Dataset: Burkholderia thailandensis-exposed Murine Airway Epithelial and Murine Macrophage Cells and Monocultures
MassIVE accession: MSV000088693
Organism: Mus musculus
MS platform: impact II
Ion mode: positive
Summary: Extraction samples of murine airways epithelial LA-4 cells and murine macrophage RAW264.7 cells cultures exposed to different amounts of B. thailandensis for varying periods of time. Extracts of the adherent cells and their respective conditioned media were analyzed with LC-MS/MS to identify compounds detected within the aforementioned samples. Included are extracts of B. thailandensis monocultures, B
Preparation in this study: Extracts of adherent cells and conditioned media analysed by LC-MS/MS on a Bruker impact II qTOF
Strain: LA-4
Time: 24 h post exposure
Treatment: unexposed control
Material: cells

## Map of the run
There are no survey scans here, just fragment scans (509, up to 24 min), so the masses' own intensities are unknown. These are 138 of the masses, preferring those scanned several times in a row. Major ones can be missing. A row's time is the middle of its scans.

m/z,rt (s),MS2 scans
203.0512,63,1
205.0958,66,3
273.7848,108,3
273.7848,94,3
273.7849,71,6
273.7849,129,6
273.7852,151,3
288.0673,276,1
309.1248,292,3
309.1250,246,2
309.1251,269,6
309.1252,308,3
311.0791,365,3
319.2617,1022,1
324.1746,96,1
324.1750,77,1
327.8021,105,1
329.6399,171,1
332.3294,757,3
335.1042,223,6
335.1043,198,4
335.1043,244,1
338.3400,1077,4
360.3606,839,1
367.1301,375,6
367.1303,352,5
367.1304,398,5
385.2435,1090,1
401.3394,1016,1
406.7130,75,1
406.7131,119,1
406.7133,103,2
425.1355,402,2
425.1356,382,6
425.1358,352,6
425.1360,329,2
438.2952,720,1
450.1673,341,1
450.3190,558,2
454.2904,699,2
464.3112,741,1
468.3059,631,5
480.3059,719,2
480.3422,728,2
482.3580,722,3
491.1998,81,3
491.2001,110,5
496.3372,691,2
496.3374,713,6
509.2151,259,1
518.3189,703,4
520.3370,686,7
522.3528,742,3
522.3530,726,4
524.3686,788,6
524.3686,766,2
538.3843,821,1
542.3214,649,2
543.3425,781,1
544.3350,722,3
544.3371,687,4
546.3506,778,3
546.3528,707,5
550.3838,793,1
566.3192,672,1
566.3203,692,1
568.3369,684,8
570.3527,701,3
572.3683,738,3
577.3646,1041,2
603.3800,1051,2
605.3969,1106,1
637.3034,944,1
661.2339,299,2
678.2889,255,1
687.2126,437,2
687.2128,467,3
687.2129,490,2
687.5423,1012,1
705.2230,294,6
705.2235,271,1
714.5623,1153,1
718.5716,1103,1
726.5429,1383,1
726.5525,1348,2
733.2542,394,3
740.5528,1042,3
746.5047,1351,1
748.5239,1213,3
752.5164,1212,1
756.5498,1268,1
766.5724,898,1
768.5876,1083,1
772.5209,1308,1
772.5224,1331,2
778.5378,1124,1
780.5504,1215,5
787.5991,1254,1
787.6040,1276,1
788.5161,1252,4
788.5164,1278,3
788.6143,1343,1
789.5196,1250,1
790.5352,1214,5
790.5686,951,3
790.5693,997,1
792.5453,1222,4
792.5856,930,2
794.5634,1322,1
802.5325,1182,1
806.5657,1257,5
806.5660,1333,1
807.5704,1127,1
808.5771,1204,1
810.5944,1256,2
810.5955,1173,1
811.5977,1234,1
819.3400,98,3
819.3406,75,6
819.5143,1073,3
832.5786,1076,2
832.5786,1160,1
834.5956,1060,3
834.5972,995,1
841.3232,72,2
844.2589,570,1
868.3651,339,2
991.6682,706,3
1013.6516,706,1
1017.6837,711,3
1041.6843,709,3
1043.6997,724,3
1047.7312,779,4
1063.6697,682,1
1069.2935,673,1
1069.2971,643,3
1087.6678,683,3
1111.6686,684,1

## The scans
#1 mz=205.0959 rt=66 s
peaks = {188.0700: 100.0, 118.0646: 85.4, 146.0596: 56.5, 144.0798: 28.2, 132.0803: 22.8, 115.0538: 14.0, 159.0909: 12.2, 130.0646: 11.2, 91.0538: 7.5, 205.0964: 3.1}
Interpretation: [M+H]+ of Tryptophan (C11H12N2O2); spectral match. c1ccc2c(CC(N)C(=O)O)c[nH]c2c1. (Organoheterocyclic compounds > Indoles and derivatives).
Peak assignments:
m/z 91.0538 C7H7+
m/z 115.0538 C9H7+ (loss of C2H6N2O2)
m/z 118.0646 C8H8N+ (*c1c[nH]c2ccccc12)
m/z 130.0646 C9H8N+ indolylmethyl (quinolinium)
m/z 132.0803 C9H10N+ (*Cc1c[nH]c2ccccc12)
m/z 144.0798 C10H10N+ (loss of CH3NO2)
m/z 146.0596 C9H8NO+ (loss of C2H5NO)
m/z 159.0909 C10H11N2+ tryptophan immonium
m/z 188.0700 C11H10NO2+ (loss of NH3)
m/z 205.0964 C11H13N2O2+ (precursor)

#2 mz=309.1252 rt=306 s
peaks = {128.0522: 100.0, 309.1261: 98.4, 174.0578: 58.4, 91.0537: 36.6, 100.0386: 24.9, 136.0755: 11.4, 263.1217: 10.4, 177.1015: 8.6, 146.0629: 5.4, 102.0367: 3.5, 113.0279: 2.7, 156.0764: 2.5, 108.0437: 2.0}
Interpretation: [M+H]+ of C15H20N2O3S, probably benzylpenilloic acid, CC1(C)SC(CNC(=O)Cc2ccccc2)NC1C(=O)O. (p = 0.79). Likely class: Carboxylic acids and derivatives.
Chance of each structure for C15H20N2O3S [M+H]+:
benzylpenilloic acid, CC1(C)SC(CNC(=O)Cc2ccccc2)NC1C(=O)O: 0.79
something else: 0.21
Peak assignments:
m/z 91.0537 C7H7+ benzyl/tropylium
m/z 100.0386 C4H6NO2+
m/z 128.0522 C6H10NS+
m/z 136.0755 C8H10NO+ (*NC(=O)Cc1ccccc1)
m/z 146.0629 C6H12NOS+
m/z 174.0578 C7H12NO2S+ (*CC1NC(C(=O)O)C(C)(C)S1)
m/z 177.1015 C10H13N2O+
m/z 309.1261 C15H21N2O3S+ (precursor)

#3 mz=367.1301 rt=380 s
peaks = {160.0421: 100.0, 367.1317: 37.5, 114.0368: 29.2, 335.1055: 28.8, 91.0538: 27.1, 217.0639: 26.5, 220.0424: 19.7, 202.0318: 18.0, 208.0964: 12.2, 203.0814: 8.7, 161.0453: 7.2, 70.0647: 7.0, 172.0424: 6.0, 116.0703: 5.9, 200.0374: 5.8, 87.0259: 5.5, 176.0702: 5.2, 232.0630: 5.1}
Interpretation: [M+H]+ of C17H22N2O5S, probably COC(=O)C(NC(=O)Cc1ccccc1)C1NC(C(=O)O)C(C)(C)S1. (p = 0.70). Likely class: Carboxylic acids and derivatives.
Chance of each structure for C17H22N2O5S [M+H]+:
COC(=O)C(NC(=O)Cc1ccccc1)C1NC(C(=O)O)C(C)(C)S1: 0.70
something else: 0.30
Peak assignments:
m/z 70.0647 C4H8N+
m/z 87.0259 C4H7S+
m/z 91.0538 C7H7+ benzyl/tropylium
m/z 114.0368 C5H8NS+
m/z 116.0703 C5H10NO2+
m/z 160.0421 C6H10NO2S+ (*C1NC(C(=O)O)C(C)(C)S1)
m/z 172.0424 C7H10NO2S+
m/z 176.0702 C10H10NO2+
m/z 200.0374 C8H10NO3S+
m/z 202.0318 C11H8NOS+
m/z 203.0814 C11H11N2O2+
m/z 208.0964 C11H14NO3+ (*C(NC(=O)Cc1ccccc1)C(=O)OC)
m/z 220.0424 C11H10NO2S+
m/z 232.0630 C9H14NO4S+ (*C(C(=O)OC)C1NC(C(=O)O)C(C)(C)S1)
m/z 335.1055 C16H19N2O4S+ (loss of CH4O)
m/z 367.1317 C17H23N2O5S+ (precursor)

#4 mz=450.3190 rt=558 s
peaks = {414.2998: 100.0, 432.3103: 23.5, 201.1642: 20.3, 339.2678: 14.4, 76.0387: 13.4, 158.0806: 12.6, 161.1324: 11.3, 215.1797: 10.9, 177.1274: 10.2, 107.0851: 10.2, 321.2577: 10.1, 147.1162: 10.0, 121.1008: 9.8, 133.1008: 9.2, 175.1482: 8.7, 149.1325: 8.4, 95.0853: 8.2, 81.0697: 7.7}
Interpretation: Glycoursodeoxycholic acid, C26H43NO5, [M+H]+, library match (level 2). SMILES CC(CCC(=O)NCC(=O)O)C1CCC2C3C(O)CC4CC(O)CCC4(C)C3CCC12C Could also be glycodeoxycholic acid (CC(CCC(=O)NCC(=O)O)C1CCC2C3CCC4CC(O)CCC4(C)C3CC(O)C12C). Belongs to Lipids and lipid-like molecules / Steroids and steroid derivatives.
Peak assignments:
m/z 76.0387 C2H6NO2+
m/z 81.0697 C6H9+
m/z 95.0853 C7H11+
m/z 107.0851 C8H11+
m/z 121.1008 C9H13+
m/z 133.1008 C10H13+
m/z 147.1162 C11H15+
m/z 149.1325 C11H17+
m/z 158.0806 C7H12NO3+
m/z 161.1324 C12H17+
m/z 175.1482 C13H19+
m/z 177.1274 C12H17O+
m/z 339.2678 C24H35O+
m/z 414.2998 C26H40NO3+ (loss of 2 H2O)
m/z 432.3103 C26H42NO4+ (loss of H2O)

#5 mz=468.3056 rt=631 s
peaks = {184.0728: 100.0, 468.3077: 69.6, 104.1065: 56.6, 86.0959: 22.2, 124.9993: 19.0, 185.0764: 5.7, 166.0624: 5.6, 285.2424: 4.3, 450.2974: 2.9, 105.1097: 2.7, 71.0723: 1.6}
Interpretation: LPC 14:0, C22H46NO7P, [M+H]+; lysophosphatidylcholine by its class-specific fragments. The spectrum gives chain length, not branching or attachment site.
Peak assignments:
m/z 86.0959 C5H12N+
m/z 104.1065 C5H14NO+
m/z 124.9993 C2H6O4P+
m/z 166.0624 C5H13NO3P+
m/z 468.3077 C22H47NO7P+ (precursor)

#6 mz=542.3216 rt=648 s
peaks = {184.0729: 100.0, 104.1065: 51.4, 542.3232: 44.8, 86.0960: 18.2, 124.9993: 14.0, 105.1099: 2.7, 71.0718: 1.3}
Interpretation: Lipid: LPC 20:5 (C28H48NO7P, [M+H]+).
Peak assignments:
m/z 86.0960 C5H12N+
m/z 104.1065 C5H14NO+
m/z 124.9993 C2H6O4P+
m/z 542.3232 C28H49NO7P+ (precursor)

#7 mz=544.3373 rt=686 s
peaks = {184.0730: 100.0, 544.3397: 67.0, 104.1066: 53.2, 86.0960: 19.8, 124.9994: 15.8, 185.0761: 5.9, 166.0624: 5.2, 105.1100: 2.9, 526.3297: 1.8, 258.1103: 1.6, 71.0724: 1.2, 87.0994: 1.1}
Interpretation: [M+H]+ of LPC 20:4, C28H50NO7P (rule-based lipid annotation).
Peak assignments:
m/z 86.0960 C5H12N+
m/z 104.1066 C5H14NO+
m/z 124.9994 C2H6O4P+
m/z 166.0624 C5H13NO3P+
m/z 544.3397 C28H51NO7P+ (precursor)

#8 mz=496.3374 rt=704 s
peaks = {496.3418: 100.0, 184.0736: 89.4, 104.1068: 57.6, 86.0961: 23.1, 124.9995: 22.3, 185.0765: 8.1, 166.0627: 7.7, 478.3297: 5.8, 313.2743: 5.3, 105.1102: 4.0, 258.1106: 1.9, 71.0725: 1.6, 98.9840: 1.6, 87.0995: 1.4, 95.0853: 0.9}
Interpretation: Lipid: LPC 16:0 (C24H50NO7P, [M+H]+).
Peak assignments:
m/z 86.0961 C5H12N+
m/z 104.1068 C5H14NO+
m/z 124.9995 C2H6O4P+
m/z 166.0627 C5H13NO3P+
m/z 496.3418 C24H51NO7P+ (precursor)

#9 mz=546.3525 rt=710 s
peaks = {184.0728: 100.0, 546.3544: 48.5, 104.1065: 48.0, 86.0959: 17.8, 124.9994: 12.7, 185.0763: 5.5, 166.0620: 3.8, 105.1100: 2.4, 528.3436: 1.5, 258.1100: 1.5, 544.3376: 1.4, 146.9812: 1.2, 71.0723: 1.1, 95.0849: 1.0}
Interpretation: Fragments are those of a lysophosphatidylcholine. Mass fits LPC 20:3, C28H52NO7P, as [M+H]+. Double-bond position and branching are not determined.
Peak assignments:
m/z 86.0959 C5H12N+
m/z 104.1065 C5H14NO+
m/z 124.9994 C2H6O4P+
m/z 546.3544 C28H53NO7P+ (precursor)

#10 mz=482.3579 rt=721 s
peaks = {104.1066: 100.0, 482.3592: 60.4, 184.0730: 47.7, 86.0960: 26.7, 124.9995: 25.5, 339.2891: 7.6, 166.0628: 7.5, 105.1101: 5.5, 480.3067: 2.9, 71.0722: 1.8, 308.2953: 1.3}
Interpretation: [M+H]+ of LPC O-16:0, C24H52NO6P; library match, given at the level the spectrum supports. Class: ether lysophosphatidylcholine.
Peak assignments:
m/z 86.0960 C5H12N+
m/z 104.1066 C5H14NO+
m/z 124.9995 C2H6O4P+
m/z 166.0628 C5H13NO3P+
m/z 482.3592 C24H53NO6P+ (precursor)

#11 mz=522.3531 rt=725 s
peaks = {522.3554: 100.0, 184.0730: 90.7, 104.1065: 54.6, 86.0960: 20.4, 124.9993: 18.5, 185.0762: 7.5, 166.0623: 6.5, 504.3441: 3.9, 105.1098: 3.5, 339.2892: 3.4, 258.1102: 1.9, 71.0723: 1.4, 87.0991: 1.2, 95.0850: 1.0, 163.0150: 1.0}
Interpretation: Lipid: LPC 18:1 (C26H52NO7P, [M+H]+).
Peak assignments:
m/z 86.0960 C5H12N+
m/z 104.1065 C5H14NO+
m/z 124.9993 C2H6O4P+
m/z 166.0623 C5H13NO3P+
m/z 504.3441 C26H51NO6P+ (loss of H2O)
m/z 522.3554 C26H53NO7P+ (precursor)

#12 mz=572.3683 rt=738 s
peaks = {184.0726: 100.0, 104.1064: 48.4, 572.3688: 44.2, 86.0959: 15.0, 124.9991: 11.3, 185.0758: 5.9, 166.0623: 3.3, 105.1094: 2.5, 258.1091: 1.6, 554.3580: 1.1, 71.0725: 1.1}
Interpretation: [M+H]+ of LPC 22:4, C30H54NO7P (rule-based lipid annotation).
Peak assignments:
m/z 86.0959 C5H12N+
m/z 104.1064 C5H14NO+
m/z 124.9991 C2H6O4P+
m/z 572.3688 C30H55NO7P+ (precursor)

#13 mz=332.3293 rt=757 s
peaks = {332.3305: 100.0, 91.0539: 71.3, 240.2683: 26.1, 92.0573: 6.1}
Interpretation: Benzyl-dimethyl-tetradecylammonium, CCCCCCCCCCCCCC[N+](C)(C)Cc1ccccc1 or a close isomer (C23H42N, [M]+). (p = 0.97). Likely class: Benzene and substituted derivatives.
Peak assignments:
m/z 91.0539 C7H7+
m/z 240.2683 C16H34N+ (loss of C7H8)
m/z 332.3305 C23H42N+ (precursor)

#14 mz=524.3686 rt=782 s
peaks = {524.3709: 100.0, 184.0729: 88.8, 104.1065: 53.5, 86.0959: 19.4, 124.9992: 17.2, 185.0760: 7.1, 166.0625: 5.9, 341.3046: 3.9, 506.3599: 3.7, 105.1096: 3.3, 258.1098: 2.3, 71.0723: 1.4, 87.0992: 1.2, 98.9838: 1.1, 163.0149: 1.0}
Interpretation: LPC 18:0, C26H54NO7P, [M+H]+; lysophosphatidylcholine by its class-specific fragments.
Peak assignments:
m/z 86.0959 C5H12N+
m/z 104.1065 C5H14NO+
m/z 124.9992 C2H6O4P+
m/z 166.0625 C5H13NO3P+
m/z 341.3046 C21H41O3+
m/z 506.3599 C26H53NO6P+ (loss of H2O)
m/z 524.3709 C26H55NO7P+ (precursor)

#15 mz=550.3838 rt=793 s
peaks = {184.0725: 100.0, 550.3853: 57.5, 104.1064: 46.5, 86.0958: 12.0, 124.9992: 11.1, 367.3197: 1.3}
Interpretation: lysophosphatidylcholine; LPC 20:1; C28H56NO7P; [M+H]+.
Peak assignments:
m/z 86.0958 C5H12N+
m/z 104.1064 C5H14NO+
m/z 124.9992 C2H6O4P+
m/z 550.3853 C28H57NO7P+ (precursor)

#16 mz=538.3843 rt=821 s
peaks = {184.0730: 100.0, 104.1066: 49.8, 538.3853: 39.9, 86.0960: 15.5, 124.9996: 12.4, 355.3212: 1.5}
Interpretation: Lipid: LPC 19:0 (C27H56NO7P, [M+H]+).
Peak assignments:
m/z 86.0960 C5H12N+
m/z 104.1066 C5H14NO+
m/z 124.9996 C2H6O4P+
m/z 538.3853 C27H57NO7P+ (precursor)

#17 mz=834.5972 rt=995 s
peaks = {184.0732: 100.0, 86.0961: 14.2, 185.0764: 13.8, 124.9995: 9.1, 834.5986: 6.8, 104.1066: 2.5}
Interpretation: PC 40:6, C48H84NO8P, [M+H]+; phosphatidylcholine by its class-specific fragments. Only the total of carbons and double bonds is known.
Peak assignments:
m/z 86.0961 C5H12N+
m/z 124.9995 C2H6O4P+
m/z 834.5986 C48H85NO8P+ (precursor)

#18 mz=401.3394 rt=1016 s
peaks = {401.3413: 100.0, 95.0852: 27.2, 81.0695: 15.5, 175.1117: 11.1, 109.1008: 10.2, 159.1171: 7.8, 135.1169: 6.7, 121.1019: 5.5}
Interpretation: [M+H]+ of C27H44O2; best candidate, uncertain: 7-Oxocholesterol, CC(C)CCCC(C)C1CCC2C3C(=O)C=C4CC(O)CCC4(C)C3CCC12C. (p = 0.61). Likely class: Steroids and steroid derivatives.
Chance of each structure for C27H44O2 [M+H]+:
7-Oxocholesterol, CC(C)CCCC(C)C1CCC2C3C(=O)C=C4CC(O)CCC4(C)C3CCC12C: 0.61
something else: 0.39
Peak assignments:
m/z 81.0695 C6H9+
m/z 95.0852 C7H11+
m/z 109.1008 C8H13+
m/z 135.1169 C10H15+
m/z 159.1171 C12H15+
m/z 175.1117 C12H15O+
m/z 401.3413 C27H45O2+ (precursor)

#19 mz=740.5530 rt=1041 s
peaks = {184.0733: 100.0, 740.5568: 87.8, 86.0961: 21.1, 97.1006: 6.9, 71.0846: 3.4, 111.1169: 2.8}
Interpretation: Lipid: PC O-34:4 (C42H78NO7P, [M+H]+).
Peak assignments:
m/z 86.0961 C5H12N+
m/z 97.1006 C7H13+
m/z 740.5568 C42H79NO7P+ (precursor)

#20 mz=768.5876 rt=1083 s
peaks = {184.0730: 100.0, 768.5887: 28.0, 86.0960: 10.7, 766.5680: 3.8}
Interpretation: Likely the lipid PC O-36:4 (C44H82NO7P, [M+H]+). (p = 0.82).
Peak assignments:
m/z 86.0960 C5H12N+
m/z 768.5887 C44H83NO7P+ (precursor)

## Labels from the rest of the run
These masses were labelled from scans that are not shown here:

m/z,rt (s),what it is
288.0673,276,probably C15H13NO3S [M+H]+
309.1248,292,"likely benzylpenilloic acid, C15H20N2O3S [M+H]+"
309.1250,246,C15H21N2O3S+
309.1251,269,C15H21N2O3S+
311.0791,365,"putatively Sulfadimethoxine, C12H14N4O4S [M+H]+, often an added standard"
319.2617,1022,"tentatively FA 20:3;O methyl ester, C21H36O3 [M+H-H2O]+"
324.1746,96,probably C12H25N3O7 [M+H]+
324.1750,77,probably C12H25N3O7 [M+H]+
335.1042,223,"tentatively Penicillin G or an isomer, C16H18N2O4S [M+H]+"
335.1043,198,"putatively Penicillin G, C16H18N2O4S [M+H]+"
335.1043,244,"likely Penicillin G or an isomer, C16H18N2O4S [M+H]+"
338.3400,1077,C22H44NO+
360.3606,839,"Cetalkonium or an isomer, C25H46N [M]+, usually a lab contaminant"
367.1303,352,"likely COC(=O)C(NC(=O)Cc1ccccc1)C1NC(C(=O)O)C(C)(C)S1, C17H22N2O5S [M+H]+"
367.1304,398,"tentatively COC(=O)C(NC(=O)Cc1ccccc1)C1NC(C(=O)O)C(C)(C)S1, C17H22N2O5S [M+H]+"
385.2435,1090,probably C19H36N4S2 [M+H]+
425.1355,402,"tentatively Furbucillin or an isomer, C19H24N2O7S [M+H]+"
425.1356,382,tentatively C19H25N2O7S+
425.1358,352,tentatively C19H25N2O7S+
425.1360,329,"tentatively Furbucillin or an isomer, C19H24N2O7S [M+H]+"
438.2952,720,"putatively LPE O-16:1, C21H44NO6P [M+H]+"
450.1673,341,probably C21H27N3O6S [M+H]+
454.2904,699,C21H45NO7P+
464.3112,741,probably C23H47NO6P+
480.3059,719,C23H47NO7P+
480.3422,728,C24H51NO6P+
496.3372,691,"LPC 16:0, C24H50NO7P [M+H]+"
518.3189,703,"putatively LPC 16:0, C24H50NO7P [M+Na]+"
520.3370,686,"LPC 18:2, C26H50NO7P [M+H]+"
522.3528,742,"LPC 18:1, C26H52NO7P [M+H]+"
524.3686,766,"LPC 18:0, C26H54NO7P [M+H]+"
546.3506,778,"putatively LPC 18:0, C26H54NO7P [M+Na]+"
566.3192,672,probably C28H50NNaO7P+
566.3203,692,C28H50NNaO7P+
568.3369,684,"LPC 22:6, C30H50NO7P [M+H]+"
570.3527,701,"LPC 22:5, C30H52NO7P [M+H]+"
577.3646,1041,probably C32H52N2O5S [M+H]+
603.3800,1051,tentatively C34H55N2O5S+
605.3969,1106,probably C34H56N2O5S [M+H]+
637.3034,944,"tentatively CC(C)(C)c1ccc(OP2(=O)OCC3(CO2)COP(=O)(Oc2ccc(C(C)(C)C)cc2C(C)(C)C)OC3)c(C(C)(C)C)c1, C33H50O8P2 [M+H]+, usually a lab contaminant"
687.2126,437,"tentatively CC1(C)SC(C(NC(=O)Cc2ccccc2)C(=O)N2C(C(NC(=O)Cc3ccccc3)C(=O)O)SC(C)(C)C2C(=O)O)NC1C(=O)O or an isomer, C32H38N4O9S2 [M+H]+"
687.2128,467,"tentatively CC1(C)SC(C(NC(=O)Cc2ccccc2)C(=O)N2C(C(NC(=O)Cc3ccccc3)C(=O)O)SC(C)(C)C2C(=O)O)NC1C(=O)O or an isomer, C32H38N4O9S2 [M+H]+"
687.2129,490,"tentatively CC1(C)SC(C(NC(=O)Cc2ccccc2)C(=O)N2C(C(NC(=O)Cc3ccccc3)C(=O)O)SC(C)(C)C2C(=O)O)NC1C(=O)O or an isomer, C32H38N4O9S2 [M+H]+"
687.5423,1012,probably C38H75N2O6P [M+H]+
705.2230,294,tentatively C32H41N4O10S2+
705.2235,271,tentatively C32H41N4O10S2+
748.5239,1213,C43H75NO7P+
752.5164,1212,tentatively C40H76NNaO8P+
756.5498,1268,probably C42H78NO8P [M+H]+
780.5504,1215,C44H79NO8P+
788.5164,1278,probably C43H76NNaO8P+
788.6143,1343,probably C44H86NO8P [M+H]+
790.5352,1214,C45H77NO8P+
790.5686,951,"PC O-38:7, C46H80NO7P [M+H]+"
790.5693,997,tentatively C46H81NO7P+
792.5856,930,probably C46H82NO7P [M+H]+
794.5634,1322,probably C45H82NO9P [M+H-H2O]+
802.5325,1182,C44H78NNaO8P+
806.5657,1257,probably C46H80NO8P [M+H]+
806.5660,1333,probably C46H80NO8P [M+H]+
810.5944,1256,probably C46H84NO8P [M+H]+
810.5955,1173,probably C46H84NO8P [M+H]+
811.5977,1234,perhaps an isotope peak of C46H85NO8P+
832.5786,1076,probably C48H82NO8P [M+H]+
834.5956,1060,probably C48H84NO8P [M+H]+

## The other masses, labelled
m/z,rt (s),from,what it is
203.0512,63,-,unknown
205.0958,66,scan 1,"putatively Tryptophan, C11H12N2O2 [M+H]+"
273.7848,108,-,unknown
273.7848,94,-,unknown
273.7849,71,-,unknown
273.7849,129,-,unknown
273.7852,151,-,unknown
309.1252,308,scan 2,"likely benzylpenilloic acid, C15H20N2O3S [M+H]+"
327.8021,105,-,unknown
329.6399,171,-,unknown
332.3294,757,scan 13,"Benzyl-dimethyl-tetradecylammonium or an isomer, C23H42N [M]+, usually a lab contaminant"
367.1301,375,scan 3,"likely COC(=O)C(NC(=O)Cc1ccccc1)C1NC(C(=O)O)C(C)(C)S1, C17H22N2O5S [M+H]+"
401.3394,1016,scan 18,"tentatively 7-Oxocholesterol, C27H44O2 [M+H]+"
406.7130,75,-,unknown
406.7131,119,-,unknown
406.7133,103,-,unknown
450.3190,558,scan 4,"putatively Glycoursodeoxycholic acid or an isomer, C26H43NO5 [M+H]+"
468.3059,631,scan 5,"LPC 14:0, C22H46NO7P [M+H]+"
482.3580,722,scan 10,"putatively LPC O-16:0, C24H52NO6P [M+H]+"
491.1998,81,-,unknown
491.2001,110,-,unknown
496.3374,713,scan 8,"LPC 16:0, C24H50NO7P [M+H]+"
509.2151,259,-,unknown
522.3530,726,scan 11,"LPC 18:1, C26H52NO7P [M+H]+"
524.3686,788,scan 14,"LPC 18:0, C26H54NO7P [M+H]+"
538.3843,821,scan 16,"LPC 19:0, C27H56NO7P [M+H]+"
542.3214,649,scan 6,"LPC 20:5, C28H48NO7P [M+H]+"
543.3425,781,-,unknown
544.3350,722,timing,probably [M+Na]+ of the molecule that gives 522.3530 (LPC 18:1)
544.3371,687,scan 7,"LPC 20:4, C28H50NO7P [M+H]+"
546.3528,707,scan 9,"LPC 20:3, C28H52NO7P [M+H]+"
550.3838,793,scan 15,"LPC 20:1, C28H56NO7P [M+H]+"
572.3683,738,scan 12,"LPC 22:4, C30H54NO7P [M+H]+"
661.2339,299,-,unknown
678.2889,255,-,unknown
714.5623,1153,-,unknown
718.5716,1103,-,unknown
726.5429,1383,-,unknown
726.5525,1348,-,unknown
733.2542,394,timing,probably [2M+H]+ of the molecule that gives 367.1304 (C17H22N2O5S)
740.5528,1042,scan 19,"PC O-34:4, C42H78NO7P [M+H]+"
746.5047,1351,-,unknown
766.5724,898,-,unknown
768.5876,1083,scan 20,"likely PC O-36:4, C44H82NO7P [M+H]+"
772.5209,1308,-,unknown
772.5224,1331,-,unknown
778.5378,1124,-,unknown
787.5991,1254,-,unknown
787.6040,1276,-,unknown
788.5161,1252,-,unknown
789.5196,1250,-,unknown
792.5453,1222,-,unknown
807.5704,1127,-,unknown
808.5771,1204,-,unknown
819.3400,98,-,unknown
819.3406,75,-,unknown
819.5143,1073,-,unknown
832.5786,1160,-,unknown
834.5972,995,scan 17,"PC 40:6, C48H84NO8P [M+H]+"
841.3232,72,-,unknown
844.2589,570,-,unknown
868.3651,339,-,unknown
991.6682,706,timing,probably [2M+H]+ of the molecule that gives 518.3189 (putatively LPC 16:0)
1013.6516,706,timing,probably [2M+Na]+ of the molecule that gives 518.3189 (putatively LPC 16:0)
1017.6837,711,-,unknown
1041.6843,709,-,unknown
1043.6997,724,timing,probably [2M+H]+ of the molecule that gives 522.3530 (LPC 18:1)
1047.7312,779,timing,probably [2M+H]+ of the molecule that gives 546.3506 (putatively LPC 18:0)
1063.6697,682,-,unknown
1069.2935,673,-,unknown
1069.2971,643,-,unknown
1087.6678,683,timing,probably [2M+H]+ of the molecule that gives 544.3371 (LPC 20:4)
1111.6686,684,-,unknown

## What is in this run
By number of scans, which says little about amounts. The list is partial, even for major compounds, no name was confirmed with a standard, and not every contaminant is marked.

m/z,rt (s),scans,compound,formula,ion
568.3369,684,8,LPC 22:6,C30H50NO7P,[M+H]+
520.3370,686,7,LPC 18:2,C26H50NO7P,[M+H]+
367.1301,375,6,likely COC(=O)C(NC(=O)Cc1ccccc1)C1NC(C(=O)O)C(C)(C)S1,C17H22N2O5S,[M+H]+
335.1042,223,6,tentatively Penicillin G or an isomer,C16H18N2O4S,[M+H]+
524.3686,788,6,LPC 18:0,C26H54NO7P,[M+H]+
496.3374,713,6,LPC 16:0,C24H50NO7P,[M+H]+
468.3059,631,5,LPC 14:0,C22H46NO7P,[M+H]+
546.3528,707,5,LPC 20:3,C28H52NO7P,[M+H]+
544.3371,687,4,LPC 20:4,C28H50NO7P,[M+H]+
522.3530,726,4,LPC 18:1,C26H52NO7P,[M+H]+
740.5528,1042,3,PC O-34:4,C42H78NO7P,[M+H]+
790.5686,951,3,PC O-38:7,C46H80NO7P,[M+H]+
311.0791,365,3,"putatively Sulfadimethoxine, often an added standard",C12H14N4O4S,[M+H]+
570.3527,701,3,LPC 22:5,C30H52NO7P,[M+H]+
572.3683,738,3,LPC 22:4,C30H54NO7P,[M+H]+
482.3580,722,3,putatively LPC O-16:0,C24H52NO6P,[M+H]+
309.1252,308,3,likely benzylpenilloic acid,C15H20N2O3S,[M+H]+
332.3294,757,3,"Benzyl-dimethyl-tetradecylammonium or an isomer, usually a lab contaminant",C23H42N,[M]+
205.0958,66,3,putatively Tryptophan,C11H12N2O2,[M+H]+
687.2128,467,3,tentatively CC1(C)SC(C(NC(=O)Cc2ccccc2)C(=O)N2C(C(NC(=O)Cc3ccccc3)C(=O)O)SC(C)(C)C2C(=O)O)NC1C(=O)O or an isomer,C32H38N4O9S2,[M+H]+
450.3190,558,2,putatively Glycoursodeoxycholic acid or an isomer,C26H43NO5,[M+H]+
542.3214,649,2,LPC 20:5,C28H48NO7P,[M+H]+
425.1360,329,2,tentatively Furbucillin or an isomer,C19H24N2O7S,[M+H]+
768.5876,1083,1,likely PC O-36:4,C44H82NO7P,[M+H]+
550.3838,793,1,LPC 20:1,C28H56NO7P,[M+H]+
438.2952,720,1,putatively LPE O-16:1,C21H44NO6P,[M+H]+
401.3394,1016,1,tentatively 7-Oxocholesterol,C27H44O2,[M+H]+
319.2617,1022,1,tentatively FA 20:3;O methyl ester,C21H36O3,[M+H-H2O]+
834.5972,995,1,PC 40:6,C48H84NO8P,[M+H]+
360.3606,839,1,"Cetalkonium or an isomer, usually a lab contaminant",C25H46N,[M]+
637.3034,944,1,"tentatively CC(C)(C)c1ccc(OP2(=O)OCC3(CO2)COP(=O)(Oc2ccc(C(C)(C)C)cc2C(C)(C)C)OC3)c(C(C)(C)C)c1, usually a lab contaminant",C33H50O8P2,[M+H]+
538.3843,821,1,LPC 19:0,C27H56NO7P,[M+H]+